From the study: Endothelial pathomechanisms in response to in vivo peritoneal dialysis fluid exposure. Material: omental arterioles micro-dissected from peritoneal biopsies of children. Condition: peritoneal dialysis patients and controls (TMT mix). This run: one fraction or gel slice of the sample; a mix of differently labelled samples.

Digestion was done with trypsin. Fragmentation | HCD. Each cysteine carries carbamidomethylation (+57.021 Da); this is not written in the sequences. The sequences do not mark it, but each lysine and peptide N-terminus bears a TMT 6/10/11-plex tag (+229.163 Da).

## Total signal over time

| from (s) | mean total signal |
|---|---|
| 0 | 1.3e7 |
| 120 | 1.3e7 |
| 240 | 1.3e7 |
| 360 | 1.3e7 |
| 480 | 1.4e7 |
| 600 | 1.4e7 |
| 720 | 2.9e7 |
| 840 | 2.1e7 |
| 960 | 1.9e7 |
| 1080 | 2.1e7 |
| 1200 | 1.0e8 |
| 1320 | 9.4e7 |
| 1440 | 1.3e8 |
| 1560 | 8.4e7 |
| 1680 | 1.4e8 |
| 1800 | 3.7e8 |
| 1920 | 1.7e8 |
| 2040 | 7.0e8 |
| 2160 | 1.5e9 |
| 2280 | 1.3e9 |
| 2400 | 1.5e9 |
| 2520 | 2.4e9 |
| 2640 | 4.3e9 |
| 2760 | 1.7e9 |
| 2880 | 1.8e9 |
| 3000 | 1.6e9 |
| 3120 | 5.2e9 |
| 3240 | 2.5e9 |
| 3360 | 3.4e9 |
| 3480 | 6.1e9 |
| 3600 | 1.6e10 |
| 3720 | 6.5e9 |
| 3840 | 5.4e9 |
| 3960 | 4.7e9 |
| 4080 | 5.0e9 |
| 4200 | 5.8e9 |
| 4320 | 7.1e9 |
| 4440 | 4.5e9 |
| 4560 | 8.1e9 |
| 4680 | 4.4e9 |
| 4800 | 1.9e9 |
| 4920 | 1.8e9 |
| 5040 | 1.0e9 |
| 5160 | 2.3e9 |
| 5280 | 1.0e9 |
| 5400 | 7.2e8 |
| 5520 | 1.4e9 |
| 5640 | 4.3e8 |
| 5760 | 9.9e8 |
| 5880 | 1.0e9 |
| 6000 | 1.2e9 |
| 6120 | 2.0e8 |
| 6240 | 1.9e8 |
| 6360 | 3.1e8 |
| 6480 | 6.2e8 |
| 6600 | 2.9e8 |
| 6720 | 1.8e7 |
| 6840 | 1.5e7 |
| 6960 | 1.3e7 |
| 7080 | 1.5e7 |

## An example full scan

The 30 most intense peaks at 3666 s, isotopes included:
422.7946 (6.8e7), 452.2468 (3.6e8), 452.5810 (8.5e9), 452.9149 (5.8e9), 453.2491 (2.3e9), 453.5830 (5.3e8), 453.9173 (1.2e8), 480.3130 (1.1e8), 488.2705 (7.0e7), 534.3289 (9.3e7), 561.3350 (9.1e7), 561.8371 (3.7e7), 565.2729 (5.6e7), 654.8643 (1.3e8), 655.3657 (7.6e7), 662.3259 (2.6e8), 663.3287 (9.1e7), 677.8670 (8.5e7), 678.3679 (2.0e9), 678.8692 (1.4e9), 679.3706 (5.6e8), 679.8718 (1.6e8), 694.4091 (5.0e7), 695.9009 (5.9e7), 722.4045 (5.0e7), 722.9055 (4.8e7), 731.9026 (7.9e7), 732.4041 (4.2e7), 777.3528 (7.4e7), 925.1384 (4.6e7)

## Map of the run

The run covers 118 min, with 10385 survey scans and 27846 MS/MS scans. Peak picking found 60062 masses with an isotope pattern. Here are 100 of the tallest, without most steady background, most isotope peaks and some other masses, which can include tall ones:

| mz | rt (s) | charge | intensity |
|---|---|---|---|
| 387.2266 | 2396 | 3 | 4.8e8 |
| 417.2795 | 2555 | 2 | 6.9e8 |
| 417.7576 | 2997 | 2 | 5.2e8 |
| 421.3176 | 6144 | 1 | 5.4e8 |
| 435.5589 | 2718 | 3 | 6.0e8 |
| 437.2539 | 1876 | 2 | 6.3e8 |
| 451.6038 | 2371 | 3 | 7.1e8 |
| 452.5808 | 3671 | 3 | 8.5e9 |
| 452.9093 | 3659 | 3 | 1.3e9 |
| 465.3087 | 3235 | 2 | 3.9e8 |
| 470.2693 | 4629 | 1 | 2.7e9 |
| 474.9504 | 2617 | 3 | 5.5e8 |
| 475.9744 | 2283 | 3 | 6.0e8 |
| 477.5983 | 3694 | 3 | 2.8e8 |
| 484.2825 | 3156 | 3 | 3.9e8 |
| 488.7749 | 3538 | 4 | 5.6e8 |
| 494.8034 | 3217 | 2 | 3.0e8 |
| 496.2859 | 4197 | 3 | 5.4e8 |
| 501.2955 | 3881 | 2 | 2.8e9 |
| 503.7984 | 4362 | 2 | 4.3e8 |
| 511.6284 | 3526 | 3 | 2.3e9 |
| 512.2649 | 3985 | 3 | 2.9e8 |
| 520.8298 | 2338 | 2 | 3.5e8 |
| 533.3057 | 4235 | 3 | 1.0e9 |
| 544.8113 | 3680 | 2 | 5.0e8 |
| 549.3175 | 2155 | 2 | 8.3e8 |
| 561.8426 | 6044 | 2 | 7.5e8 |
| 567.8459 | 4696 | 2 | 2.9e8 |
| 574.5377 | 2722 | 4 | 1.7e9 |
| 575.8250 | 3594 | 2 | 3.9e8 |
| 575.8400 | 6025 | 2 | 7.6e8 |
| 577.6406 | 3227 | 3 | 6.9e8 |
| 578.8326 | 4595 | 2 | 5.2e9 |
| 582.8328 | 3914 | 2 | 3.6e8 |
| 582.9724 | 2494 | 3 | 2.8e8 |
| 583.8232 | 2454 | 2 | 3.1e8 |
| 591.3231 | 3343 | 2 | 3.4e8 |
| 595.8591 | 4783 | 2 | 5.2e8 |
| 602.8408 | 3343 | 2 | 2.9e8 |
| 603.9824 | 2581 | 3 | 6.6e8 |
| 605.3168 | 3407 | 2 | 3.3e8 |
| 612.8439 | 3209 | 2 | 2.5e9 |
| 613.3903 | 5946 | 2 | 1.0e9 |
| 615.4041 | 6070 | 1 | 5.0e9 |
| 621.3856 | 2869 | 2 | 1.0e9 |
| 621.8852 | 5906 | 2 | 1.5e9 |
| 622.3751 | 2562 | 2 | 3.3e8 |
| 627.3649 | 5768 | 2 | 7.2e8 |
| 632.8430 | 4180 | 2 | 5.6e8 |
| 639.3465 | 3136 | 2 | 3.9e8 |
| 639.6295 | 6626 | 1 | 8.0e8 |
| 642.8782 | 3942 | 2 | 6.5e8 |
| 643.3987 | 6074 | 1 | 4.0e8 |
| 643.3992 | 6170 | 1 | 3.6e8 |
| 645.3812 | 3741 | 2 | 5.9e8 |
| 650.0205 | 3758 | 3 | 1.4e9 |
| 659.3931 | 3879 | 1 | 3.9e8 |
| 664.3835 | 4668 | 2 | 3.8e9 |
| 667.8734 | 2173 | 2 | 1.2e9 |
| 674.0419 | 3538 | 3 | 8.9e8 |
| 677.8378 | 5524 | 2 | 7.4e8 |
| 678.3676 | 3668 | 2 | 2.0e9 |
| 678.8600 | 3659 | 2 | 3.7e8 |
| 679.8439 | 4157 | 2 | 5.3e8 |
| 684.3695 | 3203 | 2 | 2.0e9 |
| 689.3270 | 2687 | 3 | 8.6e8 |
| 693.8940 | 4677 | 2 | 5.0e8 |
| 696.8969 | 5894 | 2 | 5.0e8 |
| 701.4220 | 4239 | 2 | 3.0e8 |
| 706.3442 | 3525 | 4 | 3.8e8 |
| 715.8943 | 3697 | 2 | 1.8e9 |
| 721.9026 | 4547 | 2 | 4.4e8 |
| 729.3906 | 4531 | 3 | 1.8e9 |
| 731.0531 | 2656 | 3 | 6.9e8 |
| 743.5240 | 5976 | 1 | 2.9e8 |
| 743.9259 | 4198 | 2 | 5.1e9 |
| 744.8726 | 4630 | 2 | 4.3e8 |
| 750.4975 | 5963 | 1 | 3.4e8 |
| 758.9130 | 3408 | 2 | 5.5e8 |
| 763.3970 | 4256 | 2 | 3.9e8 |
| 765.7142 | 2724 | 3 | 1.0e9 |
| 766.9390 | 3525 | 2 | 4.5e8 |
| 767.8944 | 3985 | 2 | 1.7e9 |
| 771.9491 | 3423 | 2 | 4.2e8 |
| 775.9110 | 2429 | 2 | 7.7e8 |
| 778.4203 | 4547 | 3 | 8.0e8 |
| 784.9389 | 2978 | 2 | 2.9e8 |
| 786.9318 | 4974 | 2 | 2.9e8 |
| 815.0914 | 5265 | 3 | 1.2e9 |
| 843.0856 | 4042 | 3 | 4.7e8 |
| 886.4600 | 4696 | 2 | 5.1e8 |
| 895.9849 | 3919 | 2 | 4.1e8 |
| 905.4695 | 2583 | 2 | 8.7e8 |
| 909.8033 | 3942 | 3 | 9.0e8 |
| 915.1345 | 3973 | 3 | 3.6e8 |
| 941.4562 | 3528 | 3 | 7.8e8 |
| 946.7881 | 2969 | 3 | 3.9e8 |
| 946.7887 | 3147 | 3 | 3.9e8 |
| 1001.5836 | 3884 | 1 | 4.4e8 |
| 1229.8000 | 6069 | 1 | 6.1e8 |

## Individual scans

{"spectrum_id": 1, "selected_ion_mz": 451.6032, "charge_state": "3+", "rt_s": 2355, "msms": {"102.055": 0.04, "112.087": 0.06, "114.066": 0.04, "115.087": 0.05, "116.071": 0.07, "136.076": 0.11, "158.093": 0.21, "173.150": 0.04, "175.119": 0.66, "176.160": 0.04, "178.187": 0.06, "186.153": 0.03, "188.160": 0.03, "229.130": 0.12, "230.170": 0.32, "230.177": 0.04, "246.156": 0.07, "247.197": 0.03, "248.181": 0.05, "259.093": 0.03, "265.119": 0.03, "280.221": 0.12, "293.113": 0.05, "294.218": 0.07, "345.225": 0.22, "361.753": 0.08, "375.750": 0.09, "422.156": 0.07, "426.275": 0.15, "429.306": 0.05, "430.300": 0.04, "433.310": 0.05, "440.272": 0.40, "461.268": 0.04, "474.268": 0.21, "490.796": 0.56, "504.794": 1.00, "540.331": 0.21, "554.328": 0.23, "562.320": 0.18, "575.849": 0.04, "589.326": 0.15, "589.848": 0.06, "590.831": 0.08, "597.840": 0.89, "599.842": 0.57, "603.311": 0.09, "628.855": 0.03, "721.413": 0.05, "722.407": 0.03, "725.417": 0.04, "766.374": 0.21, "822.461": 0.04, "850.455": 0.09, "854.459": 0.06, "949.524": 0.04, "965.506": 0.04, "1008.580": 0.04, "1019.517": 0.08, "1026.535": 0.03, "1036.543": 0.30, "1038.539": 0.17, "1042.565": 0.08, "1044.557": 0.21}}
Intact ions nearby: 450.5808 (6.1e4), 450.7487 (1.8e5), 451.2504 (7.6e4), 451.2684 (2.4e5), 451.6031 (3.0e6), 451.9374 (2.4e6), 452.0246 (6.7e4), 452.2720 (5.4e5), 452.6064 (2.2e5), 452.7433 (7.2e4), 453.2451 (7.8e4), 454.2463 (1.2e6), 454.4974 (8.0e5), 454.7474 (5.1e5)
Identified fragments: 175.119 is y1 +R, 246.156 is y2 +A, 345.225 is y3 +V, 474.268 is y4 +E, 603.311 is y5 +E, 766.374 is y6 +Y, 294.218 is b1++ +K, 375.750 is b2++ +Y, 440.272 is b3++ +E, 1008.580 is b4 +E, 504.794 is b4++, 554.328 is b5++ +V, 589.848 is b6++ +A, 158.093 is y1-NH3, 229.130 is y2-NH3, 259.093 is EE internal, 265.119 is YE-CO internal, 293.113 is YE internal, 422.156 is YEE internal, 102.055 is imm. E, 112.087 is imm. R-NH3, 136.076 is imm. Y, 230.170 is tag ion
Rank 1: KYEEVAR
Match confidence: very strong
Close rivals: none close

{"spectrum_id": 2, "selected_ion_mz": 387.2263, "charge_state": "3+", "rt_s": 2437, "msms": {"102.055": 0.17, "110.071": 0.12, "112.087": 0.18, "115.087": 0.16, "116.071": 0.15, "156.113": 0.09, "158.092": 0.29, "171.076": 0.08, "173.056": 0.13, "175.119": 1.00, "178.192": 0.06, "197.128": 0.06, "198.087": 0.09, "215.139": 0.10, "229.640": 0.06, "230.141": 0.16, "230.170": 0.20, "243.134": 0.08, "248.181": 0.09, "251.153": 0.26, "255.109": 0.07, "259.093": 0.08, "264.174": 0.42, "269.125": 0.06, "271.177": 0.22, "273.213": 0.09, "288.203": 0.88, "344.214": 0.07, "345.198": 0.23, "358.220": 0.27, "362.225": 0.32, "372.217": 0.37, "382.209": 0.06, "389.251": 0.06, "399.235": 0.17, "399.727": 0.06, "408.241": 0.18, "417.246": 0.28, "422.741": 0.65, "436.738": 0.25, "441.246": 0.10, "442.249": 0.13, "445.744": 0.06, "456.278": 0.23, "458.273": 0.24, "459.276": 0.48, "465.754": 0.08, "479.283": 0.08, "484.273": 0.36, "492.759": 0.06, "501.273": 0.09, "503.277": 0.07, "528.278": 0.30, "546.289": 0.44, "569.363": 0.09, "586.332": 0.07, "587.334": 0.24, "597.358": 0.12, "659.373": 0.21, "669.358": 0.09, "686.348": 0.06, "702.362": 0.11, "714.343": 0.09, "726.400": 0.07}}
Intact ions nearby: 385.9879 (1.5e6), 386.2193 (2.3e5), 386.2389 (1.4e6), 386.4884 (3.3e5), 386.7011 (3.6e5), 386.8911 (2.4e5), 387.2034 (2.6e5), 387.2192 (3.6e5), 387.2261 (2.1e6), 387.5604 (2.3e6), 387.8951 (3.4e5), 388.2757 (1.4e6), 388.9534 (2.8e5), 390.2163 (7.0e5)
Identified fragments: 175.119 is y1 +R, 288.203 is y2 +I, 417.246 is y3 +E, 546.289 is y4 +E, 659.373 is y5 +I, 408.241 is y6++ +R, 345.198 is b1 +D, 251.153 is b2++ +R, 372.217 is b4++ +IE, 436.738 is b5++ +E, 158.092 is y1-NH3, 271.177 is y2-NH3, 399.235 is y3-H2O, 528.278 is y4-H2O, 399.727 is y6-NH3++, 484.273 is b2-NH3, 597.358 is b3-NH3, 726.400 is b4-NH3, 215.139 is IE-CO internal, 243.134 is IE internal, 259.093 is EE internal, 102.055 is imm. E, 112.087 is imm. R-NH3, 230.170 is tag ion
Rank 1: DRIEEIR
Match confidence: weak
Close rivals: DRLEELR, weak
I/L variants: identical fragment masses.

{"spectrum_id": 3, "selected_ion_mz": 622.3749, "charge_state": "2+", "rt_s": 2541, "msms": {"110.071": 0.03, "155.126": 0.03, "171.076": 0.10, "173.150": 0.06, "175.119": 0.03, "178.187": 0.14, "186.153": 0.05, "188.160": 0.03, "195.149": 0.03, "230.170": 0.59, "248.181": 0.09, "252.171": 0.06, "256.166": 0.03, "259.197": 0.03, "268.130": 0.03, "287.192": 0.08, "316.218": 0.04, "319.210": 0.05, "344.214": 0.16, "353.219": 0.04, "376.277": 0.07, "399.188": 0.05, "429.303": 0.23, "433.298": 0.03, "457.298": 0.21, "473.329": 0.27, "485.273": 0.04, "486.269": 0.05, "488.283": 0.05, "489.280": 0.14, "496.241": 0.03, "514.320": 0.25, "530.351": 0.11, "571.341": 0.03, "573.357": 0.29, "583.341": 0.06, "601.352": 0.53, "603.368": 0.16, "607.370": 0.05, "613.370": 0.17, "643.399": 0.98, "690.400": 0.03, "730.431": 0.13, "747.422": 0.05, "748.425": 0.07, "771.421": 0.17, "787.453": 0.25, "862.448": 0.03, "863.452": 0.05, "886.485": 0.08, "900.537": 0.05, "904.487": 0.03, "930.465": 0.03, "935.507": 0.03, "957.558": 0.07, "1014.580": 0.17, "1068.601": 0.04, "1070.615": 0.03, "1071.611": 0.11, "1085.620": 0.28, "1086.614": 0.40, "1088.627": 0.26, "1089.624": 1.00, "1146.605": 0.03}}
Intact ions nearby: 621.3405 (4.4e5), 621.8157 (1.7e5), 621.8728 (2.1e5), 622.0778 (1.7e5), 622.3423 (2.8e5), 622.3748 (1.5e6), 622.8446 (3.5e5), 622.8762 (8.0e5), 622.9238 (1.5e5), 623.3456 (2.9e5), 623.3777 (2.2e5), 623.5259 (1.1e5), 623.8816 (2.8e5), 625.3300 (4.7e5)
Identified fragments: 376.277 is y1 +K, 473.329 is y2 +P, 530.351 is y3 +G, 643.399 is y4 +P(ox), 730.431 is y5 +S, 787.453 is y6 +G, 900.537 is y7 +L, 957.558 is y8 +G, 287.192 is b1 +G, 344.214 is b2 +G, 457.298 is b3 +L, 514.320 is b4 +G, 601.352 is b5 +S, 771.421 is b7 +P(ox)G, 583.341 is b5-H2O, 259.197 is a1, 316.218 is a2, 429.303 is a3, 573.357 is a5, 613.370 is prec-H2O++, 171.076 is P(ox)G internal, 268.130 is P(ox)GP internal, 230.170 is tag ion
Rank 1: GGLGSP(ox)GPK
Match confidence: strong
Close rivals: none close

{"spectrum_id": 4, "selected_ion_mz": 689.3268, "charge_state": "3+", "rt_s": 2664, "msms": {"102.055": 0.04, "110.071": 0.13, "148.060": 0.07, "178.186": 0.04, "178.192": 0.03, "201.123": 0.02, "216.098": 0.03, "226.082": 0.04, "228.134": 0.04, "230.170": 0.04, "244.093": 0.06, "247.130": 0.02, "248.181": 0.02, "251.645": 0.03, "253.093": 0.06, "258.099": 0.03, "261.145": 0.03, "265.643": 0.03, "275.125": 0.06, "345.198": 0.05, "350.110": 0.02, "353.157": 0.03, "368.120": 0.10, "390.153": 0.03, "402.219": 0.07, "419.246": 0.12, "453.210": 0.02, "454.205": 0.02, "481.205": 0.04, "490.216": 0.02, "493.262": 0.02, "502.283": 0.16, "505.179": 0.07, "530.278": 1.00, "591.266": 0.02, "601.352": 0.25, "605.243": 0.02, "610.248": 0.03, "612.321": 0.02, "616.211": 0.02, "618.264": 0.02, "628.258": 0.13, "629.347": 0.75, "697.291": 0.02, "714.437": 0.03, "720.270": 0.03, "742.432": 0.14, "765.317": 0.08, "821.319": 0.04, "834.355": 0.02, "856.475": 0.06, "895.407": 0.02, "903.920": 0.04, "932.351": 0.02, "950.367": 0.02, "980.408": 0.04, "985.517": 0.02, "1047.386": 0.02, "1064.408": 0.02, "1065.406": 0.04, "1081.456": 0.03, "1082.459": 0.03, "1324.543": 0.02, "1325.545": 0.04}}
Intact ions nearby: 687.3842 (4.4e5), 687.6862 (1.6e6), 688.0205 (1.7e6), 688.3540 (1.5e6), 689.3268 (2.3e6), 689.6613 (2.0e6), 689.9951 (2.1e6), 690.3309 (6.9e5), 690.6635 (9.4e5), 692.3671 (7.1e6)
Identified fragments: 148.060 is y1 +E, 261.145 is y2 +L, 628.258 is y5 +HDD, 765.317 is y6 +H, 980.408 is y8 +SQ, 1081.456 is y9 +T, 1324.543 is y11 +NE, 345.198 is b1 +D, 402.219 is b2 +G, 530.278 is b3 +Q, 629.347 is b4 +V, 742.432 is b5 +I, 856.475 is b6 +N, 985.517 is b7 +E, 610.248 is y5-H2O, 612.321 is b4-NH3, 502.283 is a3, 601.352 is a4, 714.437 is a5, 216.098 is SQ internal, 226.082 is NE-H2O internal, 228.134 is QV internal, 244.093 is NE internal, 247.130 is HH-CO internal, 253.093 is HD internal, 275.125 is HH internal, 353.157 is SQH internal, 368.120 is HDD internal, 390.153 is HHD internal, 454.205 is TSQH internal, 481.205 is HDDL internal, 490.216 is SQHH internal, 505.179 is HHDD internal, 102.055 is imm. E, 110.071 is imm. H, 230.170 is tag ion, 1082.459 is y9 M+1
Rank 1: DGQVINETSQHHDDLE
Match confidence: very strong
Close rivals: none close

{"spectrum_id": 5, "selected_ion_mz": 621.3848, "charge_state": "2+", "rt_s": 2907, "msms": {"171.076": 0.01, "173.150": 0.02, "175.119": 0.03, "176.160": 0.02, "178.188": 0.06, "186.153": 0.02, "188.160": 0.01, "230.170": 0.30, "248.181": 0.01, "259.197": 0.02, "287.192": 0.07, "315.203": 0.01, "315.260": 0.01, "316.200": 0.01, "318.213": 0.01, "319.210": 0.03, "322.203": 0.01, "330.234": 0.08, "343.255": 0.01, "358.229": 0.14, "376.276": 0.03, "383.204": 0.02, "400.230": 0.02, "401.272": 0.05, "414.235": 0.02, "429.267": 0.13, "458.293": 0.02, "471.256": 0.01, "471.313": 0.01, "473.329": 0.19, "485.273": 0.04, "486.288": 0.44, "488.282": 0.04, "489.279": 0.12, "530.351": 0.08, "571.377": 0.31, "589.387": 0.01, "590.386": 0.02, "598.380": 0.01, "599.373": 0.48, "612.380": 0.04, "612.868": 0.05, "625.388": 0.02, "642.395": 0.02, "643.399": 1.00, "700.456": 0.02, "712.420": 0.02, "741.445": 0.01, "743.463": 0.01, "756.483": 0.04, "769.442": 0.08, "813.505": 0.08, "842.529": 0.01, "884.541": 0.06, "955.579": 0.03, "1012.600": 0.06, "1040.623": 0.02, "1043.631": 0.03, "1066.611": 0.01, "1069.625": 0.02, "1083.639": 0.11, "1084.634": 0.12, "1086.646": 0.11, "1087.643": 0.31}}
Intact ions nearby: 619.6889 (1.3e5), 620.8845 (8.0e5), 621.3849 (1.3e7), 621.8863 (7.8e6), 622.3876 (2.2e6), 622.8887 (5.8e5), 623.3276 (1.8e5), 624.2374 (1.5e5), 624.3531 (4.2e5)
Identified fragments: 376.276 is y1 +K, 473.329 is y2 +P, 530.351 is y3 +G, 643.399 is y4 +P(ox), 322.203 is y4++, 756.483 is y5 +L, 813.505 is y6 +G, 884.541 is y7 +A, 955.579 is y8 +A, 287.192 is b1 +G, 358.229 is b2 +A, 429.267 is b3 +A, 486.288 is b4 +G, 599.373 is b5 +L, 712.420 is b6 +P(ox), 769.442 is b7 +G, 625.388 is y4-H2O, 259.197 is a1, 330.234 is a2, 401.272 is a3, 458.293 is a4, 571.377 is a5, 741.445 is a7, 612.380 is prec-H2O++, 612.868 is prec-NH3++, 171.076 is P(ox)G internal, 230.170 is tag ion
Rank 1: GAAGLP(ox)GPK
Match confidence: strong
Close rivals: none close

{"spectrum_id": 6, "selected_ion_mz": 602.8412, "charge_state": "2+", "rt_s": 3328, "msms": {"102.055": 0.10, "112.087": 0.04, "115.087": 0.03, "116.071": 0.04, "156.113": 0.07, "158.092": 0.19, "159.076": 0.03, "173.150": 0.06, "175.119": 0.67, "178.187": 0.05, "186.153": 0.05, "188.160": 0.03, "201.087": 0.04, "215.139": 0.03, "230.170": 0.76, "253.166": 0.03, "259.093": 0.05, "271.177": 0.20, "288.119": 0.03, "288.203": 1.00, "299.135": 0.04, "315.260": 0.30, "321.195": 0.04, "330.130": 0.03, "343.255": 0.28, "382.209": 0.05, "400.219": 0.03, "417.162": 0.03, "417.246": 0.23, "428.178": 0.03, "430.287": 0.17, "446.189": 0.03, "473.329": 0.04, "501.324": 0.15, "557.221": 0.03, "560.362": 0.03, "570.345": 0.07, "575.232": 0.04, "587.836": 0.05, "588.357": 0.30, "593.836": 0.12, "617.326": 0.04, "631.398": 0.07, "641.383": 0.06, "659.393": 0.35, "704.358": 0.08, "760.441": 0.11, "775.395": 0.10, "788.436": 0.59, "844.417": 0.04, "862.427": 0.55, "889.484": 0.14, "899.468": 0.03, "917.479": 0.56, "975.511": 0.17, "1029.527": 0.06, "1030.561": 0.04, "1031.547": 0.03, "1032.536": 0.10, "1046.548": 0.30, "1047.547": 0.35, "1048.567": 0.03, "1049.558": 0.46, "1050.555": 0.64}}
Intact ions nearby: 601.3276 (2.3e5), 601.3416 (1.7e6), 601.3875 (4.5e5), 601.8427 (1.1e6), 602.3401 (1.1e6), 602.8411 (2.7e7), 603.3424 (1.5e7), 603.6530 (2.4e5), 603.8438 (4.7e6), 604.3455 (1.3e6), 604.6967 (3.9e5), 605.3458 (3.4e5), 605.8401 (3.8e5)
Identified fragments: 175.119 is y1 +R, 288.203 is y2 +L, 417.246 is y3 +E, 617.326 is y5 +AE, 704.358 is y6 +S, 775.395 is y7 +A, 862.427 is y8 +S, 343.255 is b1 +I, 430.287 is b2 +S, 501.324 is b3 +A, 588.357 is b4 +S, 659.393 is b5 +A, 788.436 is b6 +E, 917.479 is b7 +E, 1030.561 is b8 +L, 158.092 is y1-NH3, 271.177 is y2-NH3, 400.219 is y3-NH3, 844.417 is y8-H2O, 570.345 is b4-H2O, 641.383 is b5-H2O, 899.468 is b7-H2O, 315.260 is a1, 473.329 is a3, 560.362 is a4, 631.398 is a5, 760.441 is a6, 889.484 is a7, 593.836 is prec-H2O++, 159.076 is SA internal, 201.087 is AE internal, 259.093 is EE internal, 288.119 is SAE internal, 330.130 is AEE internal, 417.162 is SAEE internal, 102.055 is imm. E, 112.087 is imm. R-NH3, 230.170 is tag ion
Rank 1: ISASAEELR
Match confidence: very strong
Close rivals: none close

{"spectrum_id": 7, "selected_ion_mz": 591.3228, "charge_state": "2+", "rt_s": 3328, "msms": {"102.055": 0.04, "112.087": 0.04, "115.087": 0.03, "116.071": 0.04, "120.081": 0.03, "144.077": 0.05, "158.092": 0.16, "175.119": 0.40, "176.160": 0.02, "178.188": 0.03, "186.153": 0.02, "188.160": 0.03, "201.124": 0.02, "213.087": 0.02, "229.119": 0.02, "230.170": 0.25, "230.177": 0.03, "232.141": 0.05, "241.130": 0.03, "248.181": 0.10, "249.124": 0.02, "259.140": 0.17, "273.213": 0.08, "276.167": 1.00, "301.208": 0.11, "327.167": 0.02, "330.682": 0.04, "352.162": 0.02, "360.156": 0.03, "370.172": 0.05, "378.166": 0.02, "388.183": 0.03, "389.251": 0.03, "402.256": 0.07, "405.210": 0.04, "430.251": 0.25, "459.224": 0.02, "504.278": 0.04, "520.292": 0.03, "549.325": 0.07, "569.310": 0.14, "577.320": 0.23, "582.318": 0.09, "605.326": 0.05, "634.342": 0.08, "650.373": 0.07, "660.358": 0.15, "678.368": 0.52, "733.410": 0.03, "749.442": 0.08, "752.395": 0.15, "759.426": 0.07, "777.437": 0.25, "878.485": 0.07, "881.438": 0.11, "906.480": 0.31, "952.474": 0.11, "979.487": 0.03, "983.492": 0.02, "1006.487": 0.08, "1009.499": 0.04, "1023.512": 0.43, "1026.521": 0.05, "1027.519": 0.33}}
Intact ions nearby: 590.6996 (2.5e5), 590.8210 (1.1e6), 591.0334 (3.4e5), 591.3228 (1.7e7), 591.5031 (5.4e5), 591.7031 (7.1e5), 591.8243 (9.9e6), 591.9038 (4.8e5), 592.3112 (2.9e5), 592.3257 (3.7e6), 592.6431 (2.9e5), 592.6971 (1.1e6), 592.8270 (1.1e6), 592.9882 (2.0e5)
Identified fragments: 175.119 is y1 +R, 276.167 is y2 +T, 405.210 is y3 +E, 504.278 is y4 +V, 605.326 is y5 +T, 752.395 is y6 +F, 881.438 is y7 +E, 301.208 is b1 +A, 430.251 is b2 +E, 577.320 is b3 +F, 678.368 is b4 +T, 777.437 is b5 +V, 906.480 is b6 +E, 158.092 is y1-NH3, 259.140 is y2-NH3, 388.183 is y3-NH3, 660.358 is b4-H2O, 759.426 is b5-H2O, 273.213 is a1, 402.256 is a2, 549.325 is a3, 650.373 is a4, 749.442 is a5, 878.485 is a6, 582.318 is prec-H2O++, 201.124 is TV internal, 229.119 is VE internal, 249.124 is FT internal, 360.156 is EFT-H2O internal, 378.166 is EFT internal, 102.055 is imm. E, 112.087 is imm. R-NH3, 120.081 is imm. F, 230.170 is tag ion
Rank 1: AEFTVETR
Match confidence: very strong
Close rivals: none close

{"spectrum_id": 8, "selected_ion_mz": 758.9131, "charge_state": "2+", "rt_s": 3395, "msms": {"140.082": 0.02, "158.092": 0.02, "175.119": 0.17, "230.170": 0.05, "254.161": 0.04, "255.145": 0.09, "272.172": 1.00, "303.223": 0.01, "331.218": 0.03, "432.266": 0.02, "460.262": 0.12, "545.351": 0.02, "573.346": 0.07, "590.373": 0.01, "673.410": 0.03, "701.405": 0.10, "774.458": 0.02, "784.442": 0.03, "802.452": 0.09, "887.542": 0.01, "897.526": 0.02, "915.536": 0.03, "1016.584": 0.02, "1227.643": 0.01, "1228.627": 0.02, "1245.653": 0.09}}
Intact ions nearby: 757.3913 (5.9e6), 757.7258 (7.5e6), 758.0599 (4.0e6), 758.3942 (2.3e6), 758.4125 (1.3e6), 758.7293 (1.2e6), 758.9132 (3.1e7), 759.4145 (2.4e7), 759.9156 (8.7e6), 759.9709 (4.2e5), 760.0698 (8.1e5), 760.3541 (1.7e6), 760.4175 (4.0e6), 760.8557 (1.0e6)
Identified fragments: 175.119 is y1 +R, 272.172 is y2 +P, 331.218 is b1 +T, 460.262 is b2 +E, 573.346 is b3 +L, 701.405 is b4 +Q, 802.452 is b5 +T, 915.536 is b6 +I, 1016.584 is b7 +T, 1245.653 is b9 +ND, 158.092 is y1-NH3, 254.161 is y2-H2O, 255.145 is y2-NH3, 784.442 is b5-H2O, 897.526 is b6-H2O, 1227.643 is b9-H2O, 1228.627 is b9-NH3, 303.223 is a1, 432.266 is a2, 545.351 is a3, 673.410 is a4, 774.458 is a5, 887.542 is a6, 230.170 is tag ion
Rank 1: TELQTITNDPR
Match confidence: very strong
Close rivals: none close

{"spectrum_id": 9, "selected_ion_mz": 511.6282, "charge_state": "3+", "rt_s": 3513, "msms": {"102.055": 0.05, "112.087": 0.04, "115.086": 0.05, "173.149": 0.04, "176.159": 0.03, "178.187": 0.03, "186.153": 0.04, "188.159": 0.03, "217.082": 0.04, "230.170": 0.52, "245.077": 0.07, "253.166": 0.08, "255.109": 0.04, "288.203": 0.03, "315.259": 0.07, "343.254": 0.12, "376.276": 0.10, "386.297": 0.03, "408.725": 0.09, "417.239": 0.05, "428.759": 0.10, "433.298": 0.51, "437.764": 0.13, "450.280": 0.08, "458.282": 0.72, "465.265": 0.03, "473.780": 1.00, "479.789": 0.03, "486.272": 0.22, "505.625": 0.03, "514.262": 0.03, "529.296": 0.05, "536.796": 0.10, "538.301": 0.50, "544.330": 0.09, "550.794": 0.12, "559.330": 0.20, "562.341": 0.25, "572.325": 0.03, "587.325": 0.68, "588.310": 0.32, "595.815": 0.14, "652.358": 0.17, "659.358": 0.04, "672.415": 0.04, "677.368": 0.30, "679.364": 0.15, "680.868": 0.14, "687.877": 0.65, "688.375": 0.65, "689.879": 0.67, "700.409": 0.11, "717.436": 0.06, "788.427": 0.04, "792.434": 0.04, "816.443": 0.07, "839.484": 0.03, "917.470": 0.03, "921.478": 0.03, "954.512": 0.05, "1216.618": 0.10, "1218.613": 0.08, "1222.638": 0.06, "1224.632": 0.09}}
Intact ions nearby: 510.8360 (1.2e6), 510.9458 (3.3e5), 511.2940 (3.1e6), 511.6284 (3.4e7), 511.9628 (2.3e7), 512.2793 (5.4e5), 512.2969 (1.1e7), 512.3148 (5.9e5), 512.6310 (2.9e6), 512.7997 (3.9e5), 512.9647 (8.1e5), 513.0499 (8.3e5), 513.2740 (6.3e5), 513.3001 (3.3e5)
Identified fragments: 376.276 is y1 +K, 433.298 is y2 +G, 562.341 is y3 +E, 677.368 is y4 +D, 417.239 is y5++ +R, 473.780 is y6++ +L, 538.301 is y7++ +E, 595.815 is y8++ +D, 343.254 is b1 +L, 458.282 is b2 +D, 587.325 is b3 +E, 700.409 is b4 +L, 428.759 is b5++ +R, 486.272 is b6++ +D, 550.794 is b7++ +E, 544.330 is y3-H2O, 659.358 is y4-H2O, 816.443 is y5-NH3, 408.725 is y5-NH3++, 465.265 is y6-NH3++, 529.296 is y7-H2O++, 839.484 is b5-NH3, 954.512 is b6-NH3, 315.259 is a1, 559.330 is a3, 672.415 is a4, 505.625 is prec-H2O+++, 217.082 is DE-CO internal, 245.077 is DE internal, 514.262 is DELR internal, 102.055 is imm. E, 112.087 is imm. R-NH3, 230.170 is tag ion
Rank 1: LDELRDEGK
Match confidence: very strong
Close rivals: none close

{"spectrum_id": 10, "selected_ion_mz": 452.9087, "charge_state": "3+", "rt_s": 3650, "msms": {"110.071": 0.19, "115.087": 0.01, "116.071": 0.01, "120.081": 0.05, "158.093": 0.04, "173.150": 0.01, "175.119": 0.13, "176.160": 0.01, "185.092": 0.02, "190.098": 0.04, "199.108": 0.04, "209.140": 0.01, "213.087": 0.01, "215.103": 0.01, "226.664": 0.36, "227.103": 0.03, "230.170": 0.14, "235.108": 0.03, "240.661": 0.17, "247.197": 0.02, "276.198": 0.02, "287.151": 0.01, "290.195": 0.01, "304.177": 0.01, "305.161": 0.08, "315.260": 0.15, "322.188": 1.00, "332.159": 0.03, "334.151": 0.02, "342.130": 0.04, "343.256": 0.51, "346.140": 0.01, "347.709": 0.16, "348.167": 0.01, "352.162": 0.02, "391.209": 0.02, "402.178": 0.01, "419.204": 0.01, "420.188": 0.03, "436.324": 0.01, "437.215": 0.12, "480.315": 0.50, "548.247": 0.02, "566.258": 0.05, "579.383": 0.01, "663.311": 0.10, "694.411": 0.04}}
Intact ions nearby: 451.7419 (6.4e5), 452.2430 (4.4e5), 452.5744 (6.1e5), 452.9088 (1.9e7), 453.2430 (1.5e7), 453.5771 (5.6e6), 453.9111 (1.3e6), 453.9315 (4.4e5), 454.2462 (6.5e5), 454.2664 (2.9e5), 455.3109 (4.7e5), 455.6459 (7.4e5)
Identified fragments: 175.119 is y1 +R, 322.188 is y2 +F, 437.215 is y3 +N(deam), 566.258 is y4 +E, 663.311 is y5 +P, 332.159 is y5++, 343.256 is b1 +L, 480.315 is b2 +H, 240.661 is b2++, 579.383 is b3 +V, 290.195 is b3++, 694.411 is b4 +D, 347.709 is b4++, 158.093 is y1-NH3, 304.177 is y2-H2O, 305.161 is y2-NH3, 419.204 is y3-H2O, 420.188 is y3-NH3, 548.247 is y4-H2O, 315.260 is a1, 185.092 is DP-CO internal, 199.108 is PE-CO internal, 213.087 is DP internal, 215.103 is VD internal, 227.103 is PE internal, 342.130 is DPE internal, 352.162 is HVD internal, 110.071 is imm. H, 120.081 is imm. F, 230.170 is tag ion
Rank 1: LHVDPEN(deam)FR
Match confidence: very strong
Close rivals: none close

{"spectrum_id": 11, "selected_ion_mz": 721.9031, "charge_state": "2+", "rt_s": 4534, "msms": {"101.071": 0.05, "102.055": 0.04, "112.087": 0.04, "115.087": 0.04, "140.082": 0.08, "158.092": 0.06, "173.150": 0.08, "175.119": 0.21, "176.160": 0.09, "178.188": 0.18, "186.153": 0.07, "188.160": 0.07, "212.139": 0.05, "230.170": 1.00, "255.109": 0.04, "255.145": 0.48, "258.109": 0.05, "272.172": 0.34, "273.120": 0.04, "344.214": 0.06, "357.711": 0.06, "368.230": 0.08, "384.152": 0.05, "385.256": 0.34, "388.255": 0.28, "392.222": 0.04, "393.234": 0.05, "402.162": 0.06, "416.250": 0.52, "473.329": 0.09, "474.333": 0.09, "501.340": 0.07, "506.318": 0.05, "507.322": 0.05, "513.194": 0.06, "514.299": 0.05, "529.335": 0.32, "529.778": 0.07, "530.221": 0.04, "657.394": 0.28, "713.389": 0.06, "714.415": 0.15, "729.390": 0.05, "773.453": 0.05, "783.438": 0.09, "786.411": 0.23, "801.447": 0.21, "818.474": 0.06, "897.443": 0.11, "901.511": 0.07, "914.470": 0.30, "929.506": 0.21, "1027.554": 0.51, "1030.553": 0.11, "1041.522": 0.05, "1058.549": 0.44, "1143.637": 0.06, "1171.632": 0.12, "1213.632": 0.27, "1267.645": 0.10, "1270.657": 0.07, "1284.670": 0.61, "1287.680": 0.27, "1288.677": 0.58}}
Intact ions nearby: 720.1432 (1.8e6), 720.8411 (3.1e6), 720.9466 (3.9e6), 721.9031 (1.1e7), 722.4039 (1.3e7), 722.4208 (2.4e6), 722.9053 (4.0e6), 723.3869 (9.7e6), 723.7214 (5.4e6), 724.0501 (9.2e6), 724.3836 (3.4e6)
Identified fragments: 175.119 is y1 +R, 272.172 is y2 +P, 385.256 is y3 +L, 514.299 is y4 +E, 729.390 is y6 +SQ, 786.411 is y7 +G, 914.470 is y8 +Q, 1027.554 is y9 +L, 416.250 is b1 +W, 529.335 is b2 +L, 657.394 is b3 +Q, 714.415 is b4 +G, 801.447 is b5 +S, 929.506 is b6 +Q, 1058.549 is b7 +E, 1171.632 is b8 +L, 158.092 is y1-NH3, 255.145 is y2-NH3, 368.230 is y3-NH3, 897.443 is y8-NH3, 783.438 is b5-H2O, 1041.522 is b7-NH3, 388.255 is a1, 501.340 is a2, 773.453 is a5, 901.511 is a6, 1030.553 is a7, 1143.637 is a8, 713.389 is prec-NH3++, 255.109 is QGS-H2O internal, 258.109 is QE internal, 273.120 is QGS internal, 402.162 is GSQE internal, 101.071 is imm. Q, 102.055 is imm. E, 112.087 is imm. R-NH3, 230.170 is tag ion
Rank 1: WLQGSQELPR
Match confidence: very strong
Close rivals: none close

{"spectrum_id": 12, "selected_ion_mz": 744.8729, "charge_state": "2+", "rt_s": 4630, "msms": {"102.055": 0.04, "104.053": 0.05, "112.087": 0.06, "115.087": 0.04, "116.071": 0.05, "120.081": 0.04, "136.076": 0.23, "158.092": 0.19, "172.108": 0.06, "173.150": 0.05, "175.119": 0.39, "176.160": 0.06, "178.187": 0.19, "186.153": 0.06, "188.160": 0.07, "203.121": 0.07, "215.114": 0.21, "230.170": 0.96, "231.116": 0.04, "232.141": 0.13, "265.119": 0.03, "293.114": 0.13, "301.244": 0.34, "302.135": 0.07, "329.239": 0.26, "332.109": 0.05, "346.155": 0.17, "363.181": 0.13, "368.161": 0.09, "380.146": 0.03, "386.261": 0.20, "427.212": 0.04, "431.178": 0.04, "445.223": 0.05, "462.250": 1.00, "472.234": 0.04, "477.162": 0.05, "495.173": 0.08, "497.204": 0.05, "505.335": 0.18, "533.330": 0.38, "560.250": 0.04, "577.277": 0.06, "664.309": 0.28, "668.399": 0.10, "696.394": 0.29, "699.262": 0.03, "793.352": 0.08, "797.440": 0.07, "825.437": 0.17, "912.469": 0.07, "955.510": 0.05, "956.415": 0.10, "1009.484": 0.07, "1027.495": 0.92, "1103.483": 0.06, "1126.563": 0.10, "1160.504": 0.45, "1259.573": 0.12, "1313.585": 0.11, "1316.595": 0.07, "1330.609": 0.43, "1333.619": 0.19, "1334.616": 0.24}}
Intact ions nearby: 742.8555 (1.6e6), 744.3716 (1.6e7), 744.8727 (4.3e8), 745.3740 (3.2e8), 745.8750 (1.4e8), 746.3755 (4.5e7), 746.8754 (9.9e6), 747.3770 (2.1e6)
Identified fragments: 175.119 is y1 +R, 232.141 is y2 +G, 363.181 is y3 +M, 462.250 is y4 +V, 577.277 is y5 +D, 664.309 is y6 +S, 793.352 is y7 +E, 956.415 is y8 +Y, 1103.483 is y9 +F, 1160.504 is y10 +G, 329.239 is b1 +V, 386.261 is b2 +G, 533.330 is b3 +F, 696.394 is b4 +Y, 825.437 is b5 +E, 912.469 is b6 +S, 1027.495 is b7 +D, 1126.563 is b8 +V, 158.092 is y1-NH3, 215.114 is y2-NH3, 346.155 is y3-NH3, 445.223 is y4-NH3, 560.250 is y5-NH3, 1009.484 is b7-H2O, 301.244 is a1, 505.335 is a3, 668.399 is a4, 797.440 is a5, 203.121 is VM-CO internal, 231.116 is VM internal, 265.119 is YE-CO internal, 293.114 is YE internal, 302.135 is SDV internal, 332.109 is ESD internal, 368.161 is GFY internal, 380.146 is YES internal, 431.178 is ESDV internal, 495.173 is YESD internal, 497.204 is GFYE internal, 102.055 is imm. E, 104.053 is imm. M, 112.087 is imm. R-NH3, 120.081 is imm. F, 136.076 is imm. Y, 230.170 is tag ion
Rank 1: VGFYESDVMGR
Match confidence: very strong
Close rivals: none close

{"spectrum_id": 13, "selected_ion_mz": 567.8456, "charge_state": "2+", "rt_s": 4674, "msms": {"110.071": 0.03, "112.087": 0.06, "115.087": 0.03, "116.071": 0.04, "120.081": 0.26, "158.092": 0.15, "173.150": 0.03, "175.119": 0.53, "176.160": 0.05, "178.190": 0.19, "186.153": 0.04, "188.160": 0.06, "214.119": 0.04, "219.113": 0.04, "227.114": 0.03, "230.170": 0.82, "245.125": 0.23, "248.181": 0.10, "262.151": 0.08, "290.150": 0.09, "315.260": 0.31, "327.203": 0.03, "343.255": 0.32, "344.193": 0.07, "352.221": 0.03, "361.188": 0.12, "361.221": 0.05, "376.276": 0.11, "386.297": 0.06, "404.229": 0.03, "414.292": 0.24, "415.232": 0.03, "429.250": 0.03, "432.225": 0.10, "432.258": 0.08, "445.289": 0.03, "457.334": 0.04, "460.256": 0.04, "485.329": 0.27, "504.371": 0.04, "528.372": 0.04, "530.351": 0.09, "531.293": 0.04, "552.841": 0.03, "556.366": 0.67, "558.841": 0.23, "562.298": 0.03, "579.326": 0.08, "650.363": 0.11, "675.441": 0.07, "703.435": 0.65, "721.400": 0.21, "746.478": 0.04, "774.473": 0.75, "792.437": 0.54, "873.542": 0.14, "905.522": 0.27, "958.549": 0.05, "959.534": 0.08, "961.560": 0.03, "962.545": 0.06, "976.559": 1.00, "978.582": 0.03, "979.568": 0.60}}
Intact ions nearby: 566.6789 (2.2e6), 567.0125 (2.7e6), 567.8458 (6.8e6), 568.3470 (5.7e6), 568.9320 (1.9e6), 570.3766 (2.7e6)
Identified fragments: 175.119 is y1 +R, 262.151 is y2 +S, 361.221 is y3 +V, 432.258 is y4 +A, 579.326 is y5 +F, 650.363 is y6 +A, 721.400 is y7 +A, 792.437 is y8 +A, 343.255 is b1 +L, 414.292 is b2 +A, 485.329 is b3 +A, 556.366 is b4 +A, 703.435 is b5 +F, 774.473 is b6 +A, 873.542 is b7 +V, 158.092 is y1-NH3, 245.125 is y2-NH3, 344.193 is y3-NH3, 415.232 is y4-NH3, 562.298 is y5-NH3, 315.260 is a1, 386.297 is a2, 457.334 is a3, 528.372 is a4, 675.441 is a5, 746.478 is a6, 558.841 is prec-H2O++, 214.119 is AAA internal, 219.113 is AF internal, 290.150 is AAF internal, 361.188 is AAAF internal, 112.087 is imm. R-NH3, 120.081 is imm. F, 230.170 is tag ion
Rank 1: LAAAFAVSR
Match confidence: very strong
Close rivals: none close

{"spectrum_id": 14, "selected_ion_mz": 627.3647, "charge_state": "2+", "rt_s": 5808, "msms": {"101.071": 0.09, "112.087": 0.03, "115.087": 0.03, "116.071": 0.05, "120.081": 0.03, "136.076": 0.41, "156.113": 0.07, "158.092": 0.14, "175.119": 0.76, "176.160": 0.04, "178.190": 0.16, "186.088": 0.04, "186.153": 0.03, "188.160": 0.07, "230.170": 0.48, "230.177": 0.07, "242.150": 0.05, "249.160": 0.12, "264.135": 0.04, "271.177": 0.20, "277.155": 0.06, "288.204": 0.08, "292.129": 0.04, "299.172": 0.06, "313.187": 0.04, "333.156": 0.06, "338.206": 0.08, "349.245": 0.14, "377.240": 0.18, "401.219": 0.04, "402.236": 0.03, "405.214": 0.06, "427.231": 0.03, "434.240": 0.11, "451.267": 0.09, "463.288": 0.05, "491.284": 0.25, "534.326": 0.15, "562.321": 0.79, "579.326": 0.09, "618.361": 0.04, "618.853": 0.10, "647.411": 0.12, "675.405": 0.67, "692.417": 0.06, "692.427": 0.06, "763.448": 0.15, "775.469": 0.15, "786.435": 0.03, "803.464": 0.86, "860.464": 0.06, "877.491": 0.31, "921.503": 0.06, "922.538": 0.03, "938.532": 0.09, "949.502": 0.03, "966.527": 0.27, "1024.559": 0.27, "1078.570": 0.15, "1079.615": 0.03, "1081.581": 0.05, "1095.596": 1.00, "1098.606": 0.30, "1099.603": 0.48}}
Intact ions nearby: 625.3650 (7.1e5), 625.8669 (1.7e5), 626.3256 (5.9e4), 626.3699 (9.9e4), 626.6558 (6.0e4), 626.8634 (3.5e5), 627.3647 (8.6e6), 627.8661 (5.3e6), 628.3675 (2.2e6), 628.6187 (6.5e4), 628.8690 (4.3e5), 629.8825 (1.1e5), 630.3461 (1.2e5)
Identified fragments: 175.119 is y1 +R, 288.204 is y2 +L, 451.267 is y3 +Y, 579.326 is y4 +Q, 692.417 is y5 +L, 763.448 is y6 +A, 877.491 is y7 +N, 377.240 is b1 +F, 491.284 is b2 +N, 562.321 is b3 +A, 675.405 is b4 +L, 803.464 is b5 +Q, 966.527 is b6 +Y, 1079.615 is b7 +L, 158.092 is y1-NH3, 271.177 is y2-NH3, 434.240 is y3-NH3, 860.464 is y7-NH3, 786.435 is b5-NH3, 949.502 is b6-NH3, 349.245 is a1, 463.288 is a2, 534.326 is a3, 647.411 is a4, 775.469 is a5, 938.532 is a6, 618.361 is prec-H2O++, 618.853 is prec-NH3++, 186.088 is NA internal, 242.150 is LQ internal, 249.160 is YL-CO internal, 264.135 is QY-CO internal, 277.155 is YL internal, 292.129 is QY internal, 299.172 is NAL internal, 313.187 is ALQ internal, 405.214 is LQY internal, 427.231 is NALQ internal, 101.071 is imm. Q, 112.087 is imm. R-NH3, 120.081 is imm. F, 136.076 is imm. Y, 230.170 is tag ion
Rank 1: FNALQYLR
Match confidence: very strong
Close rivals: none close

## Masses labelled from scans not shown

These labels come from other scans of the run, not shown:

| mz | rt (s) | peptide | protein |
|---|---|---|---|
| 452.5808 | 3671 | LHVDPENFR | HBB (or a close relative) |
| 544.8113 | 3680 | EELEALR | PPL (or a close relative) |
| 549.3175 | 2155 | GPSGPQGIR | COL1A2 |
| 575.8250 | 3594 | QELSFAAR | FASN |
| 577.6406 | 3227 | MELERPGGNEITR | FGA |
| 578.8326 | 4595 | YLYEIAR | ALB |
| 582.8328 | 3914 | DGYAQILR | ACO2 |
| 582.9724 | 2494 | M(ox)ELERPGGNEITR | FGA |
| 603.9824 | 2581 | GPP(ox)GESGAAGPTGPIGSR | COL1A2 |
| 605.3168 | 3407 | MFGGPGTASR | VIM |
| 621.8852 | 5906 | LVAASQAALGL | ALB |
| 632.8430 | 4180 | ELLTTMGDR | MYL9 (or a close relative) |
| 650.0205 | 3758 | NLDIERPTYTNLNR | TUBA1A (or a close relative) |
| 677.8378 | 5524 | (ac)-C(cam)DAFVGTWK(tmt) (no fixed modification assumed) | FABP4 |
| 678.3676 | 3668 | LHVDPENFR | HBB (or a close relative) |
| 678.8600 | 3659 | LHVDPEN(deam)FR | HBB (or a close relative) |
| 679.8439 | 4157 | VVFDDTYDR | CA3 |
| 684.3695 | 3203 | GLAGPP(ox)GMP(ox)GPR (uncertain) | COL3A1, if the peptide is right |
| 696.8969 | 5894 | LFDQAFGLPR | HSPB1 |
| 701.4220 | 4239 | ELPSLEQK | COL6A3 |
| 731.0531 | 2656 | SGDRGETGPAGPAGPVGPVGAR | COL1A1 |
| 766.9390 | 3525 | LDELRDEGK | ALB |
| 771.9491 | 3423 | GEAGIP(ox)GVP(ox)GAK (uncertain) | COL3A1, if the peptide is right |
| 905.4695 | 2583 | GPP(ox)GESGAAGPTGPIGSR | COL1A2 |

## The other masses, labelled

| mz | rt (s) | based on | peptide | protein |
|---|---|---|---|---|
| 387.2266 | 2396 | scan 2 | DRIEEIR (I or L uncertain) | OGN (or a close relative) |
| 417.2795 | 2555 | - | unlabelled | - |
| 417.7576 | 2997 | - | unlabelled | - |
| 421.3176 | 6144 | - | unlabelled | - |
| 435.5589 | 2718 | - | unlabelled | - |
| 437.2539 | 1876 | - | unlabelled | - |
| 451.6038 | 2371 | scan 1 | KYEEVAR | TPM2 (or a close relative) |
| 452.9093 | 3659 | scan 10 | LHVDPEN(deam)FR | HBB (or a close relative) |
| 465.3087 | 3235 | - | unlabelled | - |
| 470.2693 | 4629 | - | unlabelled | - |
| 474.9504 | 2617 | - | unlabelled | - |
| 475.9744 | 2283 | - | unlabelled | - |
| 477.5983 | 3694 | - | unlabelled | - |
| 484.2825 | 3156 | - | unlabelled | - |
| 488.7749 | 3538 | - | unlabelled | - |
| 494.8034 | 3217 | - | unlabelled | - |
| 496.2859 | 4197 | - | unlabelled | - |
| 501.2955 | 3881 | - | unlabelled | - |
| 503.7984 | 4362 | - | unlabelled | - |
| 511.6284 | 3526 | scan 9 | LDELRDEGK | ALB |
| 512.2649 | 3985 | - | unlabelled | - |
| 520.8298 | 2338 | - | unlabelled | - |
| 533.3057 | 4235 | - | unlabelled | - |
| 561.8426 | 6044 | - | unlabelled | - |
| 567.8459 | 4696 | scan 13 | LAAAFAVSR | HADHB |
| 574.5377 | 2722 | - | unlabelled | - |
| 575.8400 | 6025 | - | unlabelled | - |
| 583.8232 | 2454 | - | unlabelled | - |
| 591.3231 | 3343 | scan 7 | AEFTVETR | FLNA |
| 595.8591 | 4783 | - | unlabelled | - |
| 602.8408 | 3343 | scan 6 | ISASAEELR | APOA4 |
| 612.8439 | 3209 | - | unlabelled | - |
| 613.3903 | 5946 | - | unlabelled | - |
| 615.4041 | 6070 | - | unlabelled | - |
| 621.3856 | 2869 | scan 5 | GAAGLP(ox)GPK | COL1A1 |
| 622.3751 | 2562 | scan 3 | GGLGSP(ox)GPK | COL3A1 |
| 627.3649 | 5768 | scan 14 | FNALQYLR | LUM |
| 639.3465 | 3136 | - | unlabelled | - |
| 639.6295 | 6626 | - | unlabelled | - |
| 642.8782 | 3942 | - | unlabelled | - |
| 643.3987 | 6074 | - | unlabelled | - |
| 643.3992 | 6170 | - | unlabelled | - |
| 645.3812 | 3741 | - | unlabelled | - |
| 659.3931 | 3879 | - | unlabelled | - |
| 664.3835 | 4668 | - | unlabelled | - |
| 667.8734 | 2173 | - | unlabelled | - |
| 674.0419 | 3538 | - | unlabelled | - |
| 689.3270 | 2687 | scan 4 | DGQVINETSQHHDDLE | VIM |
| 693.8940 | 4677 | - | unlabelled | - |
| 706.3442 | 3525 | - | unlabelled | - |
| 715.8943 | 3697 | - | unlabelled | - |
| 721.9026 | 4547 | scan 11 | WLQGSQELPR | Immunoglobulin alpha-2 heavy chain (P0DOX2) (or a close relative) |
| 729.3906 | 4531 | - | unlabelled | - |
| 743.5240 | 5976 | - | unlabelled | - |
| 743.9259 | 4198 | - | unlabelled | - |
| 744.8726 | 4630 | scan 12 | VGFYESDVMGR | A2M |
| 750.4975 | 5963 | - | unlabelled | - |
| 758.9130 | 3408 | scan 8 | TELQTITNDPR | COL6A3 |
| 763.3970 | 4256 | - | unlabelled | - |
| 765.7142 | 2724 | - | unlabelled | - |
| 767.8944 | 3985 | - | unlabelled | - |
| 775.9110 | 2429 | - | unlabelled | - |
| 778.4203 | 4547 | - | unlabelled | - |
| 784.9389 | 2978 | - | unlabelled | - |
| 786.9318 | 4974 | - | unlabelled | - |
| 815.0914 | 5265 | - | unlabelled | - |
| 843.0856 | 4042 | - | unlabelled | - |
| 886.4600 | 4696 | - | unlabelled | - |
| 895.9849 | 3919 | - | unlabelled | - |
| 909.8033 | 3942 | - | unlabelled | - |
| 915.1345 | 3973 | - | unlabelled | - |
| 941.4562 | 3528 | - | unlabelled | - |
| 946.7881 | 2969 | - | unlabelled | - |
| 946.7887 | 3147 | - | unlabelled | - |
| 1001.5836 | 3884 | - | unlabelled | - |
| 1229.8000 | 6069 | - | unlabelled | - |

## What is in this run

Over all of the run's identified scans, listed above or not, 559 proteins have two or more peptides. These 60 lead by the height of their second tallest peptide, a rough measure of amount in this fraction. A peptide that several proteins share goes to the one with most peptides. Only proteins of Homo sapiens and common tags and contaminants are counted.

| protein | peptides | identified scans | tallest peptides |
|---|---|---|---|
| Albumin (ALB, P02768) | 31 | 72 | 5.2e9 2.3e9 1.5e9 |
| Collagen alpha-2(I) chain (COL1A2, P08123) | 13 | 38 | 8.7e8 8.3e8 1.9e8 |
| Collagen alpha-1(I) chain (COL1A1, P02452) | 16 | 72 | 1.0e9 6.9e8 2.3e8 |
| Collagen alpha-1(III) chain (COL3A1, P02461) | 12 | 41 | 2.0e9 4.2e8 3.3e8 |
| Vimentin (VIM, P08670) | 16 | 40 | 8.6e8 3.3e8 4.6e7 |
| Collagen alpha-3(VI) chain (COL6A3, P12111) | 29 | 39 | 5.5e8 3.0e8 1.1e8 |
| Histone H2A type 1-A (H2AC1, Q96QV6) (or a close relative) | 4 | 29 | 5.8e9 2.8e8 2.1e7 |
| Carbonic anhydrase 3 (CA3, P07451) | 5 | 11 | 5.3e8 2.5e8 2.4e7 |
| Prelamin-A/C (LMNA, P02545) | 13 | 30 | 7.4e8 2.0e8 1.7e8 |
| Trifunctional enzyme subunit beta, mitochondrial (HADHB, P55084) | 4 | 7 | 2.9e8 1.9e8 1.9e7 |
| Annexin A2 (ANXA2, P07355) (or a close relative) | 4 | 7 | 2.9e8 1.7e8 1.3e7 |
| Immunoglobulin alpha-2 heavy chain (P0DOX2) (or a close relative) | 3 | 13 | 4.4e8 1.4e8 1.3e6 |
| Alpha-2-macroglobulin (A2M, P01023) | 11 | 23 | 4.3e8 1.3e8 2.3e7 |
| Fibrillin-1 (FBN1, P35555) | 30 | 66 | 1.7e8 1.2e8 8.5e7 |
| Annexin A6 (ANXA6, P08133) | 9 | 13 | 1.4e8 1.2e8 4.8e7 |
| Annexin A1 (ANXA1, P04083) | 4 | 4 | 1.8e8 1.2e8 4.1e6 |
| Hemoglobin subunit beta (HBB, P68871) | 12 | 66 | 8.5e9 1.1e8 6.5e7 |
| Basement membrane-specific heparan sulfate proteoglycan core protein (HSPG2, P98160) | 14 | 24 | 1.4e8 9.4e7 4.0e7 |
| Myosin-11 (MYH11, P35749) | 13 | 26 | 1.0e8 8.9e7 7.7e7 |
| Fatty acid synthase (FASN, P49327) | 25 | 32 | 3.9e8 8.7e7 3.8e7 |
| Apolipoprotein A-I (APOA1, P02647) | 5 | 10 | 1.4e8 8.7e7 1.3e7 |
| Spectrin alpha chain, non-erythrocytic 1 (SPTAN1, Q13813) | 13 | 23 | 8.5e7 7.9e7 2.7e7 |
| Tropomyosin beta chain (TPM2, P07951) (or a close relative) | 5 | 12 | 7.1e8 7.4e7 1.7e6 |
| Neuroblast differentiation-associated protein AHNAK (AHNAK, Q09666) | 20 | 27 | 7.2e7 7.0e7 2.3e7 |
| Alpha-1B-glycoprotein (A1BG, P04217) | 3 | 4 | 7.3e7 7.0e7 9.2e6 |
| Acyl-coenzyme A thioesterase 1 (ACOT1, Q86TX2) (or a close relative) | 4 | 7 | 8.0e7 6.7e7 3.9e6 |
| Talin-1 (TLN1, Q9Y490) | 9 | 12 | 1.2e8 6.4e7 1.4e7 |
| Keratin, type II cytoskeletal 1 (KRT1, P04264), a common contaminant | 6 | 16 | 6.2e7 5.7e7 2.1e7 |
| Filamin-A (FLNA, P21333) | 15 | 21 | 3.4e8 5.4e7 4.1e7 |
| Apolipoprotein E (APOE, P02649) | 4 | 5 | 7.3e7 5.3e7 8.8e6 |
| Actin, cytoplasmic 1 (ACTB, P60709) (or a close relative) | 11 | 36 | 6.9e8 5.0e7 2.4e7 |
| Tubulin alpha-1A chain (TUBA1A, Q71U36) (or a close relative) | 7 | 23 | 1.4e9 4.9e7 3.3e7 |
| Hemoglobin subunit alpha (HBA1, P69905) | 7 | 13 | 1.1e8 4.7e7 2.7e7 |
| Collagen alpha-1(VI) chain (COL6A1, P12109) | 8 | 16 | 9.1e7 4.6e7 3.4e7 |
| Lumican (LUM, P51884) | 5 | 10 | 7.2e8 4.5e7 5.3e6 |
| Amine oxidase [copper-containing] 3 (AOC3, Q16853) | 5 | 8 | 9.2e7 4.5e7 9.5e6 |
| Serotransferrin (TF, P02787) | 11 | 17 | 1.6e8 4.4e7 2.3e7 |
| Complement C3 (C3, P01024) | 9 | 11 | 1.9e8 4.4e7 3.0e7 |
| Laminin subunit gamma-1 (LAMC1, P11047) | 11 | 17 | 7.9e7 4.2e7 1.5e7 |
| Large ribosomal subunit protein uL2 (RPL8, P62917) | 3 | 3 | 5.9e7 4.2e7 3.3e6 |
| Tenascin-X (TNXB, P22105) | 12 | 17 | 8.6e7 4.1e7 3.3e7 |
| Fibrinogen alpha chain (FGA, P02671) | 4 | 17 | 6.9e8 3.6e7 8.1e6 |
| Keratin, type II cytoskeletal 8 (KRT8, P05787) | 4 | 7 | 4.6e7 3.2e7 2.0e6 |
| Cytochrome b-c1 complex subunit 2, mitochondrial (UQCRC2, P22695) | 3 | 3 | 3.3e7 3.1e7 5.3e6 |
| Plectin (PLEC, Q15149) | 18 | 23 | 9.8e7 2.9e7 1.9e7 |
| Immunoglobulin gamma-1 heavy chain (P0DOX5) (or a close relative) | 7 | 19 | 2.0e8 2.9e7 2.0e7 |
| ATP synthase F(1) complex subunit beta, mitochondrial (ATP5F1B, P06576) | 6 | 10 | 3.2e7 2.8e7 3.8e6 |
| Vinculin (VCL, P18206) | 11 | 22 | 6.2e7 2.7e7 2.3e7 |
| Creatine kinase U-type, mitochondrial (CKMT1A, P12532) | 4 | 9 | 8.1e7 2.7e7 4.8e6 |
| Stomatin (STOM, P27105) | 2 | 3 | 3.1e7 2.7e7 |
| Histidine-rich glycoprotein (HRG, P04196) | 3 | 4 | 4.6e7 2.6e7 1.4e7 |
| Long-chain-fatty-acid--CoA ligase 1 (ACSL1, P33121) | 7 | 10 | 4.7e7 2.4e7 4.6e6 |
| Actin, aortic smooth muscle (ACTA2, P62736) (or a close relative) | 3 | 13 | 2.8e8 2.3e7 1.6e6 |
| Glycogen phosphorylase, liver form (PYGL, P06737) | 8 | 10 | 6.3e7 2.3e7 7.3e6 |
| Laminin subunit alpha-4 (LAMA4, Q16363) | 6 | 9 | 8.5e7 2.3e7 3.6e6 |
| Electron transfer flavoprotein subunit beta (ETFB, P38117) | 5 | 8 | 3.5e7 2.3e7 9.9e6 |
| Annexin A7 (ANXA7, P20073) | 3 | 5 | 7.1e7 2.2e7 3.7e5 |
| Mimecan (OGN, P20774) | 5 | 9 | 4.8e8 2.1e7 7.0e6 |
| Ras GTPase-activating-like protein IQGAP1 (IQGAP1, P46940) | 6 | 6 | 2.8e7 2.1e7 2.8e6 |
| Laminin subunit beta-2 (LAMB2, P55268) | 5 | 6 | 3.3e7 2.0e7 1.2e6 |